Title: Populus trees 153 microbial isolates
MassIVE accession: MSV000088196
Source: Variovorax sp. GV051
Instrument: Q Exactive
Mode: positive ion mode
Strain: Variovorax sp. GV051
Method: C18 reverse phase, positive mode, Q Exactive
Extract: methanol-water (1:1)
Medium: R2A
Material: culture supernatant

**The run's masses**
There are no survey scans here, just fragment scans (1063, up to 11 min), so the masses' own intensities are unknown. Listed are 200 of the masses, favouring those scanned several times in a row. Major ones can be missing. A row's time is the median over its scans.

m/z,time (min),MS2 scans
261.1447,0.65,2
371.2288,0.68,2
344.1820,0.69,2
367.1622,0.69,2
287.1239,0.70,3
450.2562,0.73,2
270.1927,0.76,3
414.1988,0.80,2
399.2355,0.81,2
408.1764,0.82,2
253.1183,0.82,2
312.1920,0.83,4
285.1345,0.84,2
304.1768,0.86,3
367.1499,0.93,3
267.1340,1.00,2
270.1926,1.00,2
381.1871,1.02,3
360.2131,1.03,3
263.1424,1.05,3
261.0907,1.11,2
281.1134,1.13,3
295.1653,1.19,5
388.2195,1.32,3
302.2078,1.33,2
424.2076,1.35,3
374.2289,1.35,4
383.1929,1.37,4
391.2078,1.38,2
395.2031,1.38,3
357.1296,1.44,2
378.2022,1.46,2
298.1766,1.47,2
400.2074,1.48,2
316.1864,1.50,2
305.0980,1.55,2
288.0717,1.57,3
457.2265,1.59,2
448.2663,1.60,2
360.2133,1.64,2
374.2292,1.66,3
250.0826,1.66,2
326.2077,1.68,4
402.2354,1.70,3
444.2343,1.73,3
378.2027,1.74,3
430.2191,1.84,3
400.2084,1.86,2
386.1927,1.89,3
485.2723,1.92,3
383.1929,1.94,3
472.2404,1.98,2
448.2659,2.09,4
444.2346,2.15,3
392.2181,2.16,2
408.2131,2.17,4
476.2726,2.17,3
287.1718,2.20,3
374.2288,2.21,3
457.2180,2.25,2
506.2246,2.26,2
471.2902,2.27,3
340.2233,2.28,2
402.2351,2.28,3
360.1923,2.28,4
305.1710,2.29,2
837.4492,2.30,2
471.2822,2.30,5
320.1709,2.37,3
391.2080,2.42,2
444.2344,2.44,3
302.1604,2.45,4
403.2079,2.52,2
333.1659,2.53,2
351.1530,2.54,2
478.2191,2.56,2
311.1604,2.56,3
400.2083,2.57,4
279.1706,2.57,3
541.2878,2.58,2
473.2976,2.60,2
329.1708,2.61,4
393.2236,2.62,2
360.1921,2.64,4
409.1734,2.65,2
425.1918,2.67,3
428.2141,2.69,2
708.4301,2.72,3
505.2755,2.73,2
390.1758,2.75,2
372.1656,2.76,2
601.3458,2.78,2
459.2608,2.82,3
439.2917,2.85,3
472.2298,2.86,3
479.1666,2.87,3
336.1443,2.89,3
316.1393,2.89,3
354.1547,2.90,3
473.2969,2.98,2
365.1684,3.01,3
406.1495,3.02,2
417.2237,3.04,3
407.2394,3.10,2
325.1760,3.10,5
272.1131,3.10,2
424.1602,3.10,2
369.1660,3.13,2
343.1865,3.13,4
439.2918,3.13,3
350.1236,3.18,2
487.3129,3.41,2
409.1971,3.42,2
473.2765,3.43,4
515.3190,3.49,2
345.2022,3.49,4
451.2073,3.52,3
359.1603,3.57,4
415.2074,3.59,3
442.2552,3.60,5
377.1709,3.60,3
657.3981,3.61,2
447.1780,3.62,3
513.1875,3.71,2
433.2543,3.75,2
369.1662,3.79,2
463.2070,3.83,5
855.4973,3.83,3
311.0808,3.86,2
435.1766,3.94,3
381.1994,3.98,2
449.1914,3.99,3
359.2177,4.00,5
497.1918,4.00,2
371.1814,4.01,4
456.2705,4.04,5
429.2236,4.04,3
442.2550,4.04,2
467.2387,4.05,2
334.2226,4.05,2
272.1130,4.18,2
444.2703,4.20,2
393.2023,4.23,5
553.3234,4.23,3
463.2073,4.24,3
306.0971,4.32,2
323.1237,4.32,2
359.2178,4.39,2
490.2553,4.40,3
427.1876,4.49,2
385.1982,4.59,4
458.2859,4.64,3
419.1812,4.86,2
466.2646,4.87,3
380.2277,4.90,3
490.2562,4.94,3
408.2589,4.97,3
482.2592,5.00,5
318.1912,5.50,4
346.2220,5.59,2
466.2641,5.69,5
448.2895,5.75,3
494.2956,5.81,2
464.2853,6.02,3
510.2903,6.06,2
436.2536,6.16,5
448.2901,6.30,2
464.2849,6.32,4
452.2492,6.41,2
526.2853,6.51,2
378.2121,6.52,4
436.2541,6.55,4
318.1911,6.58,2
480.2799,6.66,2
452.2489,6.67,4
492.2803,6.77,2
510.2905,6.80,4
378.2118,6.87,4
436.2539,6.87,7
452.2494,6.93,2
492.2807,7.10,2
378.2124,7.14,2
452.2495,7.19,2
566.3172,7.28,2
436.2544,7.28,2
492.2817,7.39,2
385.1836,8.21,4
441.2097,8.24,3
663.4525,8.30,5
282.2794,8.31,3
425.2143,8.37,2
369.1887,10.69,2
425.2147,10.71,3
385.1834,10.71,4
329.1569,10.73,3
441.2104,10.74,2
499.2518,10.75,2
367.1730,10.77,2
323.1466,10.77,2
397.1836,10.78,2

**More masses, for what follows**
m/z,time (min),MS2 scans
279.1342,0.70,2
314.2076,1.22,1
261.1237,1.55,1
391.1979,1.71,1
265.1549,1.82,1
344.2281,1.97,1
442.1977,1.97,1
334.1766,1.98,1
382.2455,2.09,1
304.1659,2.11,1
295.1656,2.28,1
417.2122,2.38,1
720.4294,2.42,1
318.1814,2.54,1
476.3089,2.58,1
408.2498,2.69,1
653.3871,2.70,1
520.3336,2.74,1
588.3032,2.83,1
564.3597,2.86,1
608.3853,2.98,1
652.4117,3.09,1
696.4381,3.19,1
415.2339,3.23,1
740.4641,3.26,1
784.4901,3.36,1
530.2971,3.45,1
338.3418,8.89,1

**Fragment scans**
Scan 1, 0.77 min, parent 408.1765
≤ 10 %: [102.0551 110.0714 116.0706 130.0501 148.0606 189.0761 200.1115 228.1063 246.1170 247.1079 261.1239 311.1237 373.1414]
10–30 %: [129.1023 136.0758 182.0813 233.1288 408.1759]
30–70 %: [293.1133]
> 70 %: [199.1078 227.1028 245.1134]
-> [M+H]+ of C19H25N3O7; a weak lead is Pro-Glu-Tyr, O=C(O)CCC(NC(=O)C1CCCN1)C(=O)NC(Cc1ccc(O)cc1)C(=O)O or something close to it. (p = 0.52).
Assigned peaks: 408.1759 precursor | 311.1237 C14H19N2O6+ (loss of C5H7NO) | 293.1133 C14H17N2O5+ | 261.1239 C14H17N2O3+ | 247.1079 C13H15N2O3+ | 245.1134 C10H17N2O5+ | 233.1288 C13H17N2O2+ | 227.1028 C10H15N2O4+ | 199.1078 C9H15N2O3+ | 189.0761 C8H13O5+ | 182.0813 C9H12NO3+ | 148.0606 C5H10NO4+ | 136.0758 C8H10NO+ | 130.0501 C5H8NO3+ | 116.0706 C5H10NO2+ | 110.0714 C5H8N3+ | 102.0551 C4H8NO2+
Ranked candidates for C19H25N3O7 [M+H]+: Pro-Glu-Tyr, O=C(O)CCC(NC(=O)C1CCCN1)C(=O)NC(Cc1ccc(O)cc1)C(=O)O 0.30 | none of these 0.70

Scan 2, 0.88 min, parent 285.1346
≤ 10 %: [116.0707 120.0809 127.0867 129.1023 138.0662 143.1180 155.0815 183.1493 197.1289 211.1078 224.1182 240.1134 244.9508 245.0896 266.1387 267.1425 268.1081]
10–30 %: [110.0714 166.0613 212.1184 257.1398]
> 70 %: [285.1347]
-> [M+H]+ of C15H16N4O2; a weak lead is CYCLO(-HIS-PHE), O=C1NC(Cc2cnc[nH]2)C(=O)NC1Cc1ccccc1 or something close to it. (p = 0.62).
Assigned peaks: 285.1347 precursor | 268.1081 C15H14N3O2+ (loss of NH3) | 257.1398 C14H17N4O+ (loss of CO) | 240.1134 C14H14N3O+ (loss of CH3NO) | 224.1182 C14H14N3+ (loss of CH3NO2) | 212.1184 C13H14N3+ (loss of C2H3NO2) | 166.0613 C7H8N3O2+ | 155.0815 C7H11N2O2+ | 138.0662 C6H8N3O+ | 127.0867 C6H11N2O+ | 116.0707 C5H10NO2+ | 110.0714 C5H8N3+

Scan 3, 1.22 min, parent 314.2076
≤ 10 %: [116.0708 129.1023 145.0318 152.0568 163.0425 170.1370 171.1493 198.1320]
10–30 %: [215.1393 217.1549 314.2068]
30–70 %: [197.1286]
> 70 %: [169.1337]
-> Likely Pro-Val-Val, CC(C)C(NC(=O)C(NC(=O)C1CCCN1)C(C)C)C(=O)O or a close isomer (C15H27N3O4, [M+H]+). (p = 0.77). Likely class: Polypeptides.
Assigned peaks: 314.2068 precursor | 217.1549 C10H21N2O3+ (loss of C5H7NO) | 215.1393 C10H19N2O3+ (loss of C5H9NO) | 197.1286 C10H17N2O2+ | 171.1493 C9H19N2O+ | 169.1337 C9H17N2O+ | 116.0708 C5H10NO2+

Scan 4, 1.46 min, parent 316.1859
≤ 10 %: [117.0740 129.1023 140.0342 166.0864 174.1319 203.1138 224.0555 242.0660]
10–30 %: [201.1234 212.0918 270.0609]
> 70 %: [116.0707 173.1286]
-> [M+H]+ of C14H25N3O5; a weak lead is Leu-Ser-Pro, CC(C)CC(N)C(=O)NC(CO)C(=O)N1CCCC1C(=O)O or something close to it. (p = 0.51).
Assigned peaks: 212.0918 C10H14NO4+ | 201.1234 C9H17N2O3+ | 173.1286 C8H17N2O2+ | 166.0864 C9H12NO2+ | 116.0707 C5H10NO2+

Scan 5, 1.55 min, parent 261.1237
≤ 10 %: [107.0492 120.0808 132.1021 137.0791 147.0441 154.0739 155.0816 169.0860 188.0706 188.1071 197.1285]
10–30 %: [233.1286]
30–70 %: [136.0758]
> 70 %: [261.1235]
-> Level 3: C14H16N2O3 | [M+H]+ | cyclo(tyrosyl-prolyl) or isomer | O=C1C(Cc2ccc(O)cc2)N=C(O)C2CCCN12.
Assigned peaks: 261.1235 precursor | 233.1286 C13H17N2O2+ (loss of CO) | 188.1071 C12H14NO+ (loss of C2H3NO2) | 155.0816 C7H11N2O2+ | 147.0441 C9H7O2+ | 136.0758 C8H10NO+ | 107.0492 C7H7O+

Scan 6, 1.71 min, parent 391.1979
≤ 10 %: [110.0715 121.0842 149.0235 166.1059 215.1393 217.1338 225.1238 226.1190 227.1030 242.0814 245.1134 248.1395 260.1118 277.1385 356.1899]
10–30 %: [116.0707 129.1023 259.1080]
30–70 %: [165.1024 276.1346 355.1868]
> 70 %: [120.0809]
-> [M+H]+ of C19H26N4O5; a weak lead is Phe-Gln-Pro, NC(=O)CCC(NC(=O)C(N)Cc1ccccc1)C(=O)N1CCCC1C(=O)O or something close to it. (p = 0.64).
Assigned peaks: 276.1346 C14H18N3O3+ | 259.1080 C14H15N2O3+ | 245.1134 C10H17N2O5+ | 242.0814 C14H12NO3+ | 227.1030 C10H15N2O4+ | 215.1393 C10H19N2O3+ | 165.1024 C9H13N2O+ | 116.0707 C5H10NO2+

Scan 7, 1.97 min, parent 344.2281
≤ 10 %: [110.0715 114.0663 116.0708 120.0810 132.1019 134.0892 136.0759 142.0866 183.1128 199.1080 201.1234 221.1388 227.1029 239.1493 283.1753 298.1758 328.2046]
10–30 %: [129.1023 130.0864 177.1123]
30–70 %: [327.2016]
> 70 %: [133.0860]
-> Likely heptaethylene glycol, OCCOCCOCCOCCOCCOCCOCCO (C14H30O8, [M+NH4]+). (p = 0.78).
Assigned peaks: 327.2016 C14H31O8+ (loss of NH3) | 283.1753 C12H27O7+ (piece *OCCOCCOCCOCCOCCOCCO) | 239.1493 C10H23O6+ (piece *OCCOCCOCCOCCOCCO) | 177.1123 C8H17O4+ (piece *CCOCCOCCOCCO) | 133.0860 C6H13O3+ (piece *CCOCCOCCO)
Ranked candidates for C14H30O8 [M+NH4]+: heptaethylene glycol, OCCOCCOCCOCCOCCOCCOCCO 0.78 | none of these 0.22

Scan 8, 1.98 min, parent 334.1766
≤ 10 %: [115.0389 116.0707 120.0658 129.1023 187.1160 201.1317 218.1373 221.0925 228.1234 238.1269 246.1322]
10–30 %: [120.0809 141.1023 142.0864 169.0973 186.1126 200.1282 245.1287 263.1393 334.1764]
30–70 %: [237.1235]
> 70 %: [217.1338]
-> [M+H]+ of C17H23N3O4; a weak lead is Pro-Phe-Ala, CC(NC(=O)C(Cc1ccccc1)NC(=O)C1CCCN1)C(=O)O or something close to it. (p = 0.52). Likely class: Polypeptides.
Assigned peaks: 334.1764 precursor | 263.1393 C14H19N2O3+ (loss of C3H5NO) | 245.1287 C14H17N2O2+ (loss of C3H7NO2) | 237.1235 C12H17N2O3+ (loss of C5H7NO) | 221.0925 C11H13N2O3+ | 217.1338 C13H17N2O+ | 200.1282 C10H18NO3+ | 186.1126 C9H16NO3+ | 169.0973 C8H13N2O2+ | 142.0864 C7H12NO2+ | 141.1023 C7H13N2O+ | 116.0707 C5H10NO2+
Ranked candidates for C17H23N3O4 [M+H]+: Pro-Phe-Ala, CC(NC(=O)C(Cc1ccccc1)NC(=O)C1CCCN1)C(=O)O 0.40 | none of these 0.60

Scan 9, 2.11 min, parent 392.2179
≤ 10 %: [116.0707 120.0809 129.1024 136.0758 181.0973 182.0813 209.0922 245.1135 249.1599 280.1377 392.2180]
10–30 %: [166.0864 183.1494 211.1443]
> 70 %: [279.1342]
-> [M+H]+ of C20H29N3O5; a weak lead is Ile-Pro-Tyr, CCC(C)C(N)C(=O)N1CCCC1C(=O)NC(Cc1ccc(O)cc1)C(=O)O or something close to it. (p = 0.52).
Assigned peaks: 392.2180 precursor | 279.1342 C14H19N2O4+ | 245.1135 C10H17N2O5+ | 211.1443 C11H19N2O2+ | 209.0922 C10H13N2O3+ | 183.1494 C10H19N2O+ | 181.0973 C9H13N2O2+ | 166.0864 C9H12NO2+ | 116.0707 C5H10NO2+
Ranked candidates for C20H29N3O5 [M+H]+: Ile-Pro-Tyr, CCC(C)C(N)C(=O)N1CCCC1C(=O)NC(Cc1ccc(O)cc1)C(=O)O 0.16 | Leu-Pro-Tyr, CC(C)CC(N)C(=O)N1CCCC1C(=O)NC(Cc1ccc(O)cc1)C(=O)O 0.11 | none of these 0.73

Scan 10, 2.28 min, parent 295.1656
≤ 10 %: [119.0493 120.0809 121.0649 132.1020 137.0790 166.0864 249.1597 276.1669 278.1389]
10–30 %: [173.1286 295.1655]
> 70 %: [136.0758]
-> [M+H]+ of C15H22N2O4. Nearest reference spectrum H-Tyr-Leu-OH, CC(C)CC(NC(=O)C(N)Cc1ccc(O)cc1)C(=O)O; the fit is partial, so an isomer is as likely. The spectrum does not separate it from H-Tyr-Ile-OH (CCC(C)C(NC(=O)C(N)Cc1ccc(O)cc1)C(=O)O).
Assigned peaks: 295.1655 precursor | 278.1389 C15H20NO4+ (loss of NH3) | 249.1597 C14H21N2O2+ (loss of CH2O2) | 136.0758 C8H10NO+ | 132.1020 C6H14NO2+ | 121.0649 C8H9O+ | 119.0493 C8H7O+

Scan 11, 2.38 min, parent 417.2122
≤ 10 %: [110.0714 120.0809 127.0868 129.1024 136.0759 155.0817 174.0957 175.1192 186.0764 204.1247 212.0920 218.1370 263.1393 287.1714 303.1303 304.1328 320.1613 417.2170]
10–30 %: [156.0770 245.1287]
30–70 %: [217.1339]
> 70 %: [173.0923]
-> [M+H]+ of C21H28N4O5; a weak lead is O=C(O)CNC(=O)C1CCCN1C(=O)C(Cc1ccccc1)NC(=O)C1CCCN1 or something close to it. (p = 0.51).
Assigned peaks: 417.2170 precursor | 245.1287 C14H17N2O2+ | 217.1339 C13H17N2O+ | 175.1192 C6H15N4O2+ | 173.0923 C7H13N2O3+ | 156.0770 C6H10N3O2+ | 155.0817 C7H11N2O2+ | 127.0868 C6H11N2O+ | 110.0714 C5H8N3+

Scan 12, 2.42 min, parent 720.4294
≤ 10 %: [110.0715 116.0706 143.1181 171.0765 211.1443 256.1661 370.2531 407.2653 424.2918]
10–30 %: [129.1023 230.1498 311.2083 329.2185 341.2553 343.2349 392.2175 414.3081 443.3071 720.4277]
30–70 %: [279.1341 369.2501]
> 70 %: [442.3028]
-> [M+H]+ of C35H57N7O9; a weak lead is CCC(C)C(NC(=O)C(NC(=O)C(CCCCN)NC(=O)C(N)C(C)O)C(C)C)C(=O)N1CCCC1C(=O)NC(Cc1ccc(O)cc1)C(=O)O or something close to it. (p = 0.50).
Assigned peaks: 720.4277 precursor | 414.3081 C20H40N5O4+ | 392.2175 C20H30N3O5+ | 343.2349 C16H31N4O4+ | 341.2553 C17H33N4O3+ | 329.2185 C15H29N4O4+ | 311.2083 C15H27N4O3+ | 279.1341 C14H19N2O4+ | 256.1661 C12H22N3O3+ | 230.1498 C10H20N3O3+ | 211.1443 C11H19N2O2+ | 171.0765 C7H11N2O3+ | 143.1181 C7H15N2O+ | 116.0706 C5H10NO2+ | 110.0715 C5H8N3+

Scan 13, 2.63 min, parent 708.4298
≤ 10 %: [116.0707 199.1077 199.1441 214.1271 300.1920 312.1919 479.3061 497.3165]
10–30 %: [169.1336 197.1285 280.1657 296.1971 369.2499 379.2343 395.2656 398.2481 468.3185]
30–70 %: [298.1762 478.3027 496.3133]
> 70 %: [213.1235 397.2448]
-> Likely CC(C)C(NC(=O)C(NC(=O)C1CCCN1C(=O)C(N)C(C)O)C(C)C)C(=O)NC(C(=O)N1CCCC1C(=O)N1CCCC1C(=O)O)C(C)C or a close isomer (C34H57N7O9, [M+H]+). (p = 0.80). Likely class: Polypeptides.
Assigned peaks: 496.3133 C24H42N5O6+ | 312.1919 C15H26N3O4+ | 300.1920 C14H26N3O4+ | 298.1762 C14H24N3O4+ | 296.1971 C15H26N3O3+ | 280.1657 C14H22N3O3+ | 213.1235 C10H17N2O3+ | 199.1441 C10H19N2O2+ | 199.1077 C9H15N2O3+ | 197.1285 C10H17N2O2+ | 169.1336 C9H17N2O+ | 116.0707 C5H10NO2+

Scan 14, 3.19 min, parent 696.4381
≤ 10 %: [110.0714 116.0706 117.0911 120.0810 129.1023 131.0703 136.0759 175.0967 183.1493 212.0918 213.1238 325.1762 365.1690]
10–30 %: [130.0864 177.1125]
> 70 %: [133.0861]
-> [M+NH4]+ of C30H62O16; best candidate, uncertain: HO-PEG15-OH, OCCOCCOCCOCCOCCOCCOCCOCCOCCOCCOCCOCCOCCOCCOCCO. (p = 0.55).
Assigned peaks: 177.1125 C8H17O4+ | 175.0967 C8H15O4+ | 133.0861 C6H13O3+ | 131.0703 C6H11O3+
Ranked candidates for C30H62O16 [M+NH4]+: HO-PEG15-OH, OCCOCCOCCOCCOCCOCCOCCOCCOCCOCCOCCOCCOCCOCCOCCO 0.55 | none of these 0.45

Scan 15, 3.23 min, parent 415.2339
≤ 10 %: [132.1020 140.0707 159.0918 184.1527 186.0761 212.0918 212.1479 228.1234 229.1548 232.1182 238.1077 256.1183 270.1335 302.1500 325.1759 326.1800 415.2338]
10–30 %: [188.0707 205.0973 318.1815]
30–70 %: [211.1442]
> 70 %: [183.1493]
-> [M+H]+ of C22H30N4O4; a weak lead is CC(C)CC(NC(=O)C1CCCN1)C(=O)NC(Cc1c[nH]c2ccccc12)C(=O)O or something close to it. (p = 0.50).
Assigned peaks: 415.2338 precursor | 318.1815 C17H24N3O3+ (loss of C5H7NO) | 302.1500 C16H20N3O3+ | 238.1077 C12H16NO4+ | 212.0918 C10H14NO4+ | 211.1442 C11H19N2O2+ | 205.0973 C11H13N2O2+ | 188.0707 C11H10NO2+ | 186.0761 C8H12NO4+ | 183.1493 C10H19N2O+ | 159.0918 C10H11N2+

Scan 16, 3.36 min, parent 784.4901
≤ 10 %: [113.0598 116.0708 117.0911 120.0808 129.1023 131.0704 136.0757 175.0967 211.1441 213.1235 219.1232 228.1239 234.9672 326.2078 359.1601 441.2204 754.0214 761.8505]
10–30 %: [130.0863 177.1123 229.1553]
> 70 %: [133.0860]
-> [M+NH4]+ of C34H70O18; best candidate, uncertain: HO-PEG17-OH, OCCOCCOCCOCCOCCOCCOCCOCCOCCOCCOCCOCCOCCOCCOCCOCCOCCO. (p = 0.54).
Assigned peaks: 177.1123 C8H17O4+ | 175.0967 C8H15O4+ | 133.0860 C6H13O3+ | 131.0704 C6H11O3+ | 117.0911 C6H13O2+
Ranked candidates for C34H70O18 [M+NH4]+: HO-PEG17-OH, OCCOCCOCCOCCOCCOCCOCCOCCOCCOCCOCCOCCOCCOCCOCCOCCOCCO 0.54 | none of these 0.46

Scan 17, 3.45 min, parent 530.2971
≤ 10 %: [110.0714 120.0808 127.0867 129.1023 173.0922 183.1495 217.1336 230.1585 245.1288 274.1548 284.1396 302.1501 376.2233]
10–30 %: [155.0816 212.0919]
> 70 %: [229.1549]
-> [M+H]+ of C27H39N5O6; a weak lead is CCC(C)C(NC(=O)C1CCCN1C(=O)C(Cc1ccccc1)NC(=O)C1CCCN1C(=O)CN)C(=O)O or something close to it. (p = 0.51).
Assigned peaks: 302.1501 C16H20N3O3+ | 229.1549 C11H21N2O3+ | 212.0919 C10H14NO4+ | 173.0922 C7H13N2O3+ | 155.0816 C7H11N2O2+ | 127.0867 C6H11N2O+

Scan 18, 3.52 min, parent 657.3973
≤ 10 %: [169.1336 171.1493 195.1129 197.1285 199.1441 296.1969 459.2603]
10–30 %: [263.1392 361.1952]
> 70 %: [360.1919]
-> Likely CC(C)C(N)C(=O)NC(C(=O)NC(C(=O)N1CCCC1C(=O)N1CCCC1C(=O)NC(Cc1ccccc1)C(=O)O)C(C)C)C(C)C or a close isomer (C34H52N6O7, [M+H]+). (p = 0.72).
Assigned peaks: 360.1919 C19H26N3O4+ | 263.1392 C14H19N2O3+ | 199.1441 C10H19N2O2+ | 197.1285 C10H17N2O2+

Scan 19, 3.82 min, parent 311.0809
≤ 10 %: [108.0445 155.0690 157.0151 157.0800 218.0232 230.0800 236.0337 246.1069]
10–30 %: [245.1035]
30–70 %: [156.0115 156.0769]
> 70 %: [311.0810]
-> Neutral formula C12H14N4O4S ([M+H]+); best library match Sulfadimethoxine, SMILES COc1cc(NS(=O)(=O)c2ccc(N)cc2)nc(OC)n1.
Assigned peaks: 311.0810 precursor | 245.1035 C12H13N4O2+ (loss of H2O2S) | 218.0232 C6H8N3O4S+ (piece *S(=O)(=O)Nc1cc(OC)nc(OC)n1) | 156.0769 C6H10N3O2+ (piece *Nc1cc(OC)nc(OC)n1) | 156.0115 C6H6NO2S+ (piece *S(=O)(=O)c1ccc(N)cc1) | 108.0445 C6H6NO+

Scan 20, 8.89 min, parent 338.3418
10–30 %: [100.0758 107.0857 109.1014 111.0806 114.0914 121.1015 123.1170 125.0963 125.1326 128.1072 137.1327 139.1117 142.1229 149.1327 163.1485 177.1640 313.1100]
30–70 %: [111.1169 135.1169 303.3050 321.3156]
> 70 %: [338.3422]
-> FA 22:1 amide, C22H43NO, [M+H]+ (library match).
Assigned peaks: 338.3422 precursor | 321.3156 C22H41O+ (loss of NH3) | 303.3050 C22H39+ (loss of H2O + NH3) | 177.1640 C13H21+ | 163.1485 C12H19+ | 149.1327 C11H17+ | 142.1229 C8H16NO+ | 139.1117 C9H15O+ | 137.1327 C10H17+ | 135.1169 C10H15+ | 128.1072 C7H14NO+ | 125.1326 C9H17+ | 123.1170 C9H15+ | 121.1015 C9H13+ | 114.0914 C6H12NO+ | 111.1169 C8H15+ | 109.1014 C8H13+

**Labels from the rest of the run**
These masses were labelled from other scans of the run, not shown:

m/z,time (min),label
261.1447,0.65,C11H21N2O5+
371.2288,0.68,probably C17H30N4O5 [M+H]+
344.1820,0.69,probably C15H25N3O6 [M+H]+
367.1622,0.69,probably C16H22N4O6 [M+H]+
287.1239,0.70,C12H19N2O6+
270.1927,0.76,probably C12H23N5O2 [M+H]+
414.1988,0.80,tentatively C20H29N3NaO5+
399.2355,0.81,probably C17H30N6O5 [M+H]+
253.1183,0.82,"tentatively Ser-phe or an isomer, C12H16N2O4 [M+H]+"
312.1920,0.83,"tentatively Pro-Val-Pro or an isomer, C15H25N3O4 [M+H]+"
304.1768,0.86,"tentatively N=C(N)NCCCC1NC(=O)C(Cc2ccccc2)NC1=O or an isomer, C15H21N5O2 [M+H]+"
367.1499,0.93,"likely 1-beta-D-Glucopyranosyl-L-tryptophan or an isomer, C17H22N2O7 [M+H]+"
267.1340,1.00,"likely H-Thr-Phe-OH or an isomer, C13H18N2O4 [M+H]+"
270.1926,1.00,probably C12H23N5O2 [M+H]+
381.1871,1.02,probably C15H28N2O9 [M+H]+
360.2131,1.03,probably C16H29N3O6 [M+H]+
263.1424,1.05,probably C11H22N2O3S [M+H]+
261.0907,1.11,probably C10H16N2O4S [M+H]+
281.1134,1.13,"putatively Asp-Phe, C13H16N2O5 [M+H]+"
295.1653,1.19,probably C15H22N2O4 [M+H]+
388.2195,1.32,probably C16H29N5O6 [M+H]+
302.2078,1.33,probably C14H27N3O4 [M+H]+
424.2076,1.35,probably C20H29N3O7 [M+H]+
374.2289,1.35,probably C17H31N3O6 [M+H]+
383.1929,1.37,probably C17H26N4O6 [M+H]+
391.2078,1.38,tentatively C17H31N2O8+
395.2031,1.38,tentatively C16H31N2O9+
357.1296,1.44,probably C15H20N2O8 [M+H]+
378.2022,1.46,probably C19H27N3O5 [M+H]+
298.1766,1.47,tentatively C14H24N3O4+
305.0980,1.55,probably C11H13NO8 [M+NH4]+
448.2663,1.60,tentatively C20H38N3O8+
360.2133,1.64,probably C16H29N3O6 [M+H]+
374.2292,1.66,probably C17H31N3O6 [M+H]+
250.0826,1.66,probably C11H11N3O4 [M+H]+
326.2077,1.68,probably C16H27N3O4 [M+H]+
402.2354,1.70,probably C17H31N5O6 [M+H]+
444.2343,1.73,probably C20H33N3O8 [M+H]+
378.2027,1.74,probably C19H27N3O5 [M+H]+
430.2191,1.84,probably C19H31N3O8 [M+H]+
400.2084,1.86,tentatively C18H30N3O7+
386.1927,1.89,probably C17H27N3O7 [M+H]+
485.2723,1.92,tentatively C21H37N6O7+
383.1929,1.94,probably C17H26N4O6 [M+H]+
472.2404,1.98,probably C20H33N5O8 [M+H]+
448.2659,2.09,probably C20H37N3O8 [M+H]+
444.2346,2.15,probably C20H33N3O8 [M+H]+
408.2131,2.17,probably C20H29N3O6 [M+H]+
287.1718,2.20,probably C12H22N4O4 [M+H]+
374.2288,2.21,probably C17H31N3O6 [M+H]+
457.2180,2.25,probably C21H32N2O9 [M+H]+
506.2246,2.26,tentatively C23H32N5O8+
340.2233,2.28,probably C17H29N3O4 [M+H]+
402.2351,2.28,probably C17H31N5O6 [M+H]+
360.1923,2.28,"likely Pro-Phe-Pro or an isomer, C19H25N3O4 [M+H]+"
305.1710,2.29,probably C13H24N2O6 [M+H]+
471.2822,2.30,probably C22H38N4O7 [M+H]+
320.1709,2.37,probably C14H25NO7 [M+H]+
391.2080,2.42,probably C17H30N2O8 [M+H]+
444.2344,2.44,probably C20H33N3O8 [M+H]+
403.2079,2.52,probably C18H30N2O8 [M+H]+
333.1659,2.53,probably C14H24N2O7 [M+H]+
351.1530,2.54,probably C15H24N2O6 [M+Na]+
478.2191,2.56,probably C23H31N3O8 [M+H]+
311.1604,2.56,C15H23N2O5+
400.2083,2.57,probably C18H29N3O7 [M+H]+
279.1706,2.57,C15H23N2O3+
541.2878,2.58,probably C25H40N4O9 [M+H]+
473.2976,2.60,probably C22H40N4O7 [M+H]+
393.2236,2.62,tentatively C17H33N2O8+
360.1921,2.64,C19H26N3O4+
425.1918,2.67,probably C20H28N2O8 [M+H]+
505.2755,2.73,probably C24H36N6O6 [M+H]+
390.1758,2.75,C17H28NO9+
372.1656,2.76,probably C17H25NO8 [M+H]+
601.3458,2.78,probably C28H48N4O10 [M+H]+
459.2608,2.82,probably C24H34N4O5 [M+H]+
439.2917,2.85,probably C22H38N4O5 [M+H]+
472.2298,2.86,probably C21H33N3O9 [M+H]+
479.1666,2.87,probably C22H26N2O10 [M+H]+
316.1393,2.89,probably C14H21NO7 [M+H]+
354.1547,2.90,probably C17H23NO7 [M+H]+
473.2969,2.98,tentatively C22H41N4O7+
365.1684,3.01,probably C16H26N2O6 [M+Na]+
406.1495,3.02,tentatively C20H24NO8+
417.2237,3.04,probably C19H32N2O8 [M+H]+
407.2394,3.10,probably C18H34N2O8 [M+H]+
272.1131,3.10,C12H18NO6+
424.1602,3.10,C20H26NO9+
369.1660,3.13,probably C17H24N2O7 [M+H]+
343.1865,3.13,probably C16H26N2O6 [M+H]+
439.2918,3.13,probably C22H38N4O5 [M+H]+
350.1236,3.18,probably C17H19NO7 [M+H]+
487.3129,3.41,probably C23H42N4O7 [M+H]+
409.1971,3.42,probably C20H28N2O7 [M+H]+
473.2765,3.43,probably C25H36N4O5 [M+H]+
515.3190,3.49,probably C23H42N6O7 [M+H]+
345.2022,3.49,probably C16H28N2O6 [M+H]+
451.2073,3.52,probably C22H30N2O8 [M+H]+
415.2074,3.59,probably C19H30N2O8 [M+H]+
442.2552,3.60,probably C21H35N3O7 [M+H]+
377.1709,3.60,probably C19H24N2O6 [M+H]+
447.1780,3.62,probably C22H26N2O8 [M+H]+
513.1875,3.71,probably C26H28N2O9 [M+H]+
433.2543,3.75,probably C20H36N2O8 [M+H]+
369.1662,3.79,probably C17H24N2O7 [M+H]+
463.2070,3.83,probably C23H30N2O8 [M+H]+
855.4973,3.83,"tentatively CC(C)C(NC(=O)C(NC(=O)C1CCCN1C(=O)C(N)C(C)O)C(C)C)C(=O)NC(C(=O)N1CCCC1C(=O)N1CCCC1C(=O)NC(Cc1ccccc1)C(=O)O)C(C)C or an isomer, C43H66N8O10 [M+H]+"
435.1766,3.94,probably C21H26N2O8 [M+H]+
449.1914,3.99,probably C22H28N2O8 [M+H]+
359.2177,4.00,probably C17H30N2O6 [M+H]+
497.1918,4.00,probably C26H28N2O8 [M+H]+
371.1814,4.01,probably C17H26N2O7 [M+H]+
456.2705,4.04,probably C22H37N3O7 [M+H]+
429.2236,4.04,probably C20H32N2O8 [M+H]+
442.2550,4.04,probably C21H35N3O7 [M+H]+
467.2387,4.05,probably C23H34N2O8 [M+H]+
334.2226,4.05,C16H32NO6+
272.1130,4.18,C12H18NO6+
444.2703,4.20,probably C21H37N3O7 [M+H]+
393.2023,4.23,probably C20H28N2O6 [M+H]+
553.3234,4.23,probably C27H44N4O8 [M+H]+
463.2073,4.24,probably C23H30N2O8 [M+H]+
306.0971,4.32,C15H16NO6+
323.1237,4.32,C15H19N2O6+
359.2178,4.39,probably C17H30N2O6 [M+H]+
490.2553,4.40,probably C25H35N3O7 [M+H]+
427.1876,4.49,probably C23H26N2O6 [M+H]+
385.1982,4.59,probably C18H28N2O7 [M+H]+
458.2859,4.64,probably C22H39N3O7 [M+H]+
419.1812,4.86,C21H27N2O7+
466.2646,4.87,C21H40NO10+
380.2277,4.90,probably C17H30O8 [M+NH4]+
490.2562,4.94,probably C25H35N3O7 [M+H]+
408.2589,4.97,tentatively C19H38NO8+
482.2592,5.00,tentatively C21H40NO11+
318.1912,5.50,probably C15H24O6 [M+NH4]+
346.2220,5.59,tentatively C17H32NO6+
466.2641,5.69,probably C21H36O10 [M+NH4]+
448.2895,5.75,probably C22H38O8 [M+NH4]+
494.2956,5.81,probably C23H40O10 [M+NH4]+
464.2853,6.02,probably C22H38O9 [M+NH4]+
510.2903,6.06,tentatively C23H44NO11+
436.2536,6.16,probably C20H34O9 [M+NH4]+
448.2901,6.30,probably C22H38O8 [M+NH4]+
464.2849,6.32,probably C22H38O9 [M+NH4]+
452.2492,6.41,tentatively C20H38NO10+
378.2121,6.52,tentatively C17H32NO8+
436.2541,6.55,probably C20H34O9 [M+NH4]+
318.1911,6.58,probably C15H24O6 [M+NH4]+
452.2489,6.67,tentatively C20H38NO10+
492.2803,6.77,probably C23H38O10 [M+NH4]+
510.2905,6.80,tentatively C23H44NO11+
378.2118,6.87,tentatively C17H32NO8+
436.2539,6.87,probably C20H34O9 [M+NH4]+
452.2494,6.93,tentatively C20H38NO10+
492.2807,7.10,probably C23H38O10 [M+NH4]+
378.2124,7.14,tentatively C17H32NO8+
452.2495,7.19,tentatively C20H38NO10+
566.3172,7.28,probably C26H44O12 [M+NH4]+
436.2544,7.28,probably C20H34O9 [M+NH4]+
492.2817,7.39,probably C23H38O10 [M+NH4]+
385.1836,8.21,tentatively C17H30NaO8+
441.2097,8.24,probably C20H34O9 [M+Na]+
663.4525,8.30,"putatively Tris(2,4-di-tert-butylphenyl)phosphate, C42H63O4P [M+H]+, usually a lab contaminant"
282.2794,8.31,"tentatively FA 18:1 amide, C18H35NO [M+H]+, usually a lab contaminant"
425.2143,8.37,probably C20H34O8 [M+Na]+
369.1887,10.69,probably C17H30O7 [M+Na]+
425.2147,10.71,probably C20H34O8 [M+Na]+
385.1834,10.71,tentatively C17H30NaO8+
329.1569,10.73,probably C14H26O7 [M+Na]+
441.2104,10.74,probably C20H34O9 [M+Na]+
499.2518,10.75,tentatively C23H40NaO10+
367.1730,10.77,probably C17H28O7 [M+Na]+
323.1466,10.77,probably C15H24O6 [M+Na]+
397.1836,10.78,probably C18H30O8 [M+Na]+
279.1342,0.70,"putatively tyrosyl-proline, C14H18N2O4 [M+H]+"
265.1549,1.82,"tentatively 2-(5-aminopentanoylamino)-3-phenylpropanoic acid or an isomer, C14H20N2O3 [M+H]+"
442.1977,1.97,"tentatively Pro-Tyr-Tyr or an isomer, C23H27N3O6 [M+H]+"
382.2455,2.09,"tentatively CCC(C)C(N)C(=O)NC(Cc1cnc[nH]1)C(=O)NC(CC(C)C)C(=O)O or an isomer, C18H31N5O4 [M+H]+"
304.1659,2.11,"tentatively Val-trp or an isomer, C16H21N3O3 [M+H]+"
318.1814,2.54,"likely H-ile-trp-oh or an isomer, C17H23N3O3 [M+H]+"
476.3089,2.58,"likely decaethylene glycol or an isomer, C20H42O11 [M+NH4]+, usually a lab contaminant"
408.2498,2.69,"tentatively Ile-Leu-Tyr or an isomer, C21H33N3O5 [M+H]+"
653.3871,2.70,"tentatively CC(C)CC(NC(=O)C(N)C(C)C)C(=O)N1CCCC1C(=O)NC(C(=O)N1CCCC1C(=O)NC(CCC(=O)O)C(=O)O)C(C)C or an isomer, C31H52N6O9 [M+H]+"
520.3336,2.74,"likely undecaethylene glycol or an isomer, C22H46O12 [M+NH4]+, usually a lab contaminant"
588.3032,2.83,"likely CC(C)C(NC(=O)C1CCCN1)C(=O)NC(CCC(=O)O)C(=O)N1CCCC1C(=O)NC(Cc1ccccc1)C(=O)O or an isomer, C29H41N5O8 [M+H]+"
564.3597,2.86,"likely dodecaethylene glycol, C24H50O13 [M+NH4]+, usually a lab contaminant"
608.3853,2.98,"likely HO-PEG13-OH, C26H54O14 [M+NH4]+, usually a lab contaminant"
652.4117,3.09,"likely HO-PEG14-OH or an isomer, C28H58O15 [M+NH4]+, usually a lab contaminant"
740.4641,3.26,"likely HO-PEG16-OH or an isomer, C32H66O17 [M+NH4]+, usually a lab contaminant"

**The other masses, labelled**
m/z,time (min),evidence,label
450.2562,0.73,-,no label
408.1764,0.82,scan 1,"tentatively Pro-Glu-Tyr or an isomer, C19H25N3O7 [M+H]+"
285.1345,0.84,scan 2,"tentatively CYCLO(-HIS-PHE) or an isomer, C15H16N4O2 [M+H]+"
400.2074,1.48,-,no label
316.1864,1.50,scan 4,"tentatively Leu-Ser-Pro or an isomer, C14H25N3O5 [M+H]+"
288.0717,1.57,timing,probably [M+H]+ of the molecule that gives 305.0980 (C11H13NO8)
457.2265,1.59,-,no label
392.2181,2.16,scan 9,"tentatively Ile-Pro-Tyr or an isomer, C20H29N3O5 [M+H]+"
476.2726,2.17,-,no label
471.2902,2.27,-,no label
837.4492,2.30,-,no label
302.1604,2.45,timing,probably [M+H-H2O]+ of the molecule that gives 320.1709 (C14H25NO7)
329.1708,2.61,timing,probably [M+H]+ of the molecule that gives 351.1530 (C15H24N2O6)
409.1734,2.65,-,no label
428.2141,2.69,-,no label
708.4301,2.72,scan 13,"likely CC(C)C(NC(=O)C(NC(=O)C1CCCN1C(=O)C(N)C(C)O)C(C)C)C(=O)NC(C(=O)N1CCCC1C(=O)N1CCCC1C(=O)O)C(C)C or an isomer, C34H57N7O9 [M+H]+"
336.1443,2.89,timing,probably [M+H-H2O]+ of the molecule that gives 354.1547 (C17H23NO7)
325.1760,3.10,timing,probably [M+H-H2O]+ of the molecule that gives 343.1865 (C16H26N2O6)
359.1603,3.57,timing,probably [M+H-H2O]+ of the molecule that gives 377.1709 (C19H24N2O6)
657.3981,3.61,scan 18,"likely CC(C)C(N)C(=O)NC(C(=O)NC(C(=O)N1CCCC1C(=O)N1CCCC1C(=O)NC(Cc1ccccc1)C(=O)O)C(C)C)C(C)C or an isomer, C34H52N6O7 [M+H]+"
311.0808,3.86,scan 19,"putatively Sulfadimethoxine, C12H14N4O4S [M+H]+, often an added standard"
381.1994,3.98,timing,probably [M+Na]+ of the molecule that gives 359.2177 (C17H30N2O6)
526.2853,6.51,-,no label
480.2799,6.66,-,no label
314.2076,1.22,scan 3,"likely Pro-Val-Val or an isomer, C15H27N3O4 [M+H]+"
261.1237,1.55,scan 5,"tentatively cyclo(tyrosyl-prolyl) or an isomer, C14H16N2O3 [M+H]+"
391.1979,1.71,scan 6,"tentatively Phe-Gln-Pro or an isomer, C19H26N4O5 [M+H]+"
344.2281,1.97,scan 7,"likely heptaethylene glycol, C14H30O8 [M+NH4]+, usually a lab contaminant"
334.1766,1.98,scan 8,"tentatively Pro-Phe-Ala or an isomer, C17H23N3O4 [M+H]+"
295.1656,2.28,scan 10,"tentatively H-Tyr-Leu-OH or an isomer, C15H22N2O4 [M+H]+"
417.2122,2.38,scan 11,"tentatively O=C(O)CNC(=O)C1CCCN1C(=O)C(Cc1ccccc1)NC(=O)C1CCCN1 or an isomer, C21H28N4O5 [M+H]+"
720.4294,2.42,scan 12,"tentatively CCC(C)C(NC(=O)C(NC(=O)C(CCCCN)NC(=O)C(N)C(C)O)C(C)C)C(=O)N1CCCC1C(=O)NC(Cc1ccc(O)cc1)C(=O)O or an isomer, C35H57N7O9 [M+H]+"
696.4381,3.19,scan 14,"tentatively HO-PEG15-OH, C30H62O16 [M+NH4]+, usually a lab contaminant"
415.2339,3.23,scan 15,"tentatively CC(C)CC(NC(=O)C1CCCN1)C(=O)NC(Cc1c[nH]c2ccccc12)C(=O)O or an isomer, C22H30N4O4 [M+H]+"
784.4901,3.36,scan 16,"tentatively HO-PEG17-OH, C34H70O18 [M+NH4]+, usually a lab contaminant"
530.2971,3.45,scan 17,"tentatively CCC(C)C(NC(=O)C1CCCN1C(=O)C(Cc1ccccc1)NC(=O)C1CCCN1C(=O)CN)C(=O)O or an isomer, C27H39N5O6 [M+H]+"
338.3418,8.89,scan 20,"putatively FA 22:1 amide, C22H43NO [M+H]+, usually a lab contaminant"

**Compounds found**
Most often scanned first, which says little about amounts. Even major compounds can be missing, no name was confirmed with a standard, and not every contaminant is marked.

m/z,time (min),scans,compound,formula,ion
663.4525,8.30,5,"putatively Tris(2,4-di-tert-butylphenyl)phosphate, usually a lab contaminant",C42H63O4P,[M+H]+
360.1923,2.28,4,likely Pro-Phe-Pro or an isomer,C19H25N3O4,[M+H]+
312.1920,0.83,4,tentatively Pro-Val-Pro or an isomer,C15H25N3O4,[M+H]+
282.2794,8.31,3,"tentatively FA 18:1 amide, usually a lab contaminant",C18H35NO,[M+H]+
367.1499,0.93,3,likely 1-beta-D-Glucopyranosyl-L-tryptophan or an isomer,C17H22N2O7,[M+H]+
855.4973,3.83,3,tentatively CC(C)C(NC(=O)C(NC(=O)C1CCCN1C(=O)C(N)C(C)O)C(C)C)C(=O)NC(C(=O)N1CCCC1C(=O)N1CCCC1C(=O)NC(Cc1ccccc1)C(=O)O)C(C)C or an isomer,C43H66N8O10,[M+H]+
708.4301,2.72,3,likely CC(C)C(NC(=O)C(NC(=O)C1CCCN1C(=O)C(N)C(C)O)C(C)C)C(=O)NC(C(=O)N1CCCC1C(=O)N1CCCC1C(=O)O)C(C)C or an isomer,C34H57N7O9,[M+H]+
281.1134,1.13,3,putatively Asp-Phe,C13H16N2O5,[M+H]+
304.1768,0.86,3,tentatively N=C(N)NCCCC1NC(=O)C(Cc2ccccc2)NC1=O or an isomer,C15H21N5O2,[M+H]+
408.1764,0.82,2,tentatively Pro-Glu-Tyr or an isomer,C19H25N3O7,[M+H]+
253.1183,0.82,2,tentatively Ser-phe or an isomer,C12H16N2O4,[M+H]+
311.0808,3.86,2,"putatively Sulfadimethoxine, often an added standard",C12H14N4O4S,[M+H]+
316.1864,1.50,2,tentatively Leu-Ser-Pro or an isomer,C14H25N3O5,[M+H]+
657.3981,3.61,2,likely CC(C)C(N)C(=O)NC(C(=O)NC(C(=O)N1CCCC1C(=O)N1CCCC1C(=O)NC(Cc1ccccc1)C(=O)O)C(C)C)C(C)C or an isomer,C34H52N6O7,[M+H]+
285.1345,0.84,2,tentatively CYCLO(-HIS-PHE) or an isomer,C15H16N4O2,[M+H]+
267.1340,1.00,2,likely H-Thr-Phe-OH or an isomer,C13H18N2O4,[M+H]+
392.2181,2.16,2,tentatively Ile-Pro-Tyr or an isomer,C20H29N3O5,[M+H]+
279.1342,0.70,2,putatively tyrosyl-proline,C14H18N2O4,[M+H]+
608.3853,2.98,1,"likely HO-PEG13-OH, usually a lab contaminant",C26H54O14,[M+NH4]+
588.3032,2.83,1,likely CC(C)C(NC(=O)C1CCCN1)C(=O)NC(CCC(=O)O)C(=O)N1CCCC1C(=O)NC(Cc1ccccc1)C(=O)O or an isomer,C29H41N5O8,[M+H]+
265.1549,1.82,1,tentatively 2-(5-aminopentanoylamino)-3-phenylpropanoic acid or an isomer,C14H20N2O3,[M+H]+
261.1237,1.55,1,tentatively cyclo(tyrosyl-prolyl) or an isomer,C14H16N2O3,[M+H]+
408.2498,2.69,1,tentatively Ile-Leu-Tyr or an isomer,C21H33N3O5,[M+H]+
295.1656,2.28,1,tentatively H-Tyr-Leu-OH or an isomer,C15H22N2O4,[M+H]+
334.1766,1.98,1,tentatively Pro-Phe-Ala or an isomer,C17H23N3O4,[M+H]+
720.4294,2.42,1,tentatively CCC(C)C(NC(=O)C(NC(=O)C(CCCCN)NC(=O)C(N)C(C)O)C(C)C)C(=O)N1CCCC1C(=O)NC(Cc1ccc(O)cc1)C(=O)O or an isomer,C35H57N7O9,[M+H]+
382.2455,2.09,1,tentatively CCC(C)C(N)C(=O)NC(Cc1cnc[nH]1)C(=O)NC(CC(C)C)C(=O)O or an isomer,C18H31N5O4,[M+H]+
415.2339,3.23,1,tentatively CC(C)CC(NC(=O)C1CCCN1)C(=O)NC(Cc1c[nH]c2ccccc12)C(=O)O or an isomer,C22H30N4O4,[M+H]+
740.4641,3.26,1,"likely HO-PEG16-OH or an isomer, usually a lab contaminant",C32H66O17,[M+NH4]+
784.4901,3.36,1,"tentatively HO-PEG17-OH, usually a lab contaminant",C34H70O18,[M+NH4]+
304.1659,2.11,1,tentatively Val-trp or an isomer,C16H21N3O3,[M+H]+
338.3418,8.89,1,"putatively FA 22:1 amide, usually a lab contaminant",C22H43NO,[M+H]+
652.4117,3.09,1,"likely HO-PEG14-OH or an isomer, usually a lab contaminant",C28H58O15,[M+NH4]+
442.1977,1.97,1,tentatively Pro-Tyr-Tyr or an isomer,C23H27N3O6,[M+H]+
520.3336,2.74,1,"likely undecaethylene glycol or an isomer, usually a lab contaminant",C22H46O12,[M+NH4]+
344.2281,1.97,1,"likely heptaethylene glycol, usually a lab contaminant",C14H30O8,[M+NH4]+
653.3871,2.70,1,tentatively CC(C)CC(NC(=O)C(N)C(C)C)C(=O)N1CCCC1C(=O)NC(C(=O)N1CCCC1C(=O)NC(CCC(=O)O)C(=O)O)C(C)C or an isomer,C31H52N6O9,[M+H]+
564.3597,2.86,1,"likely dodecaethylene glycol, usually a lab contaminant",C24H50O13,[M+NH4]+
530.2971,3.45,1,tentatively CCC(C)C(NC(=O)C1CCCN1C(=O)C(Cc1ccccc1)NC(=O)C1CCCN1C(=O)CN)C(=O)O or an isomer,C27H39N5O6,[M+H]+
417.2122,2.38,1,tentatively O=C(O)CNC(=O)C1CCCN1C(=O)C(Cc1ccccc1)NC(=O)C1CCCN1 or an isomer,C21H28N4O5,[M+H]+
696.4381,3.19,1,"tentatively HO-PEG15-OH, usually a lab contaminant",C30H62O16,[M+NH4]+
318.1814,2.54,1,likely H-ile-trp-oh or an isomer,C17H23N3O3,[M+H]+
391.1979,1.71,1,tentatively Phe-Gln-Pro or an isomer,C19H26N4O5,[M+H]+
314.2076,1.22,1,likely Pro-Val-Val or an isomer,C15H27N3O4,[M+H]+
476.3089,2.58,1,"likely decaethylene glycol or an isomer, usually a lab contaminant",C20H42O11,[M+NH4]+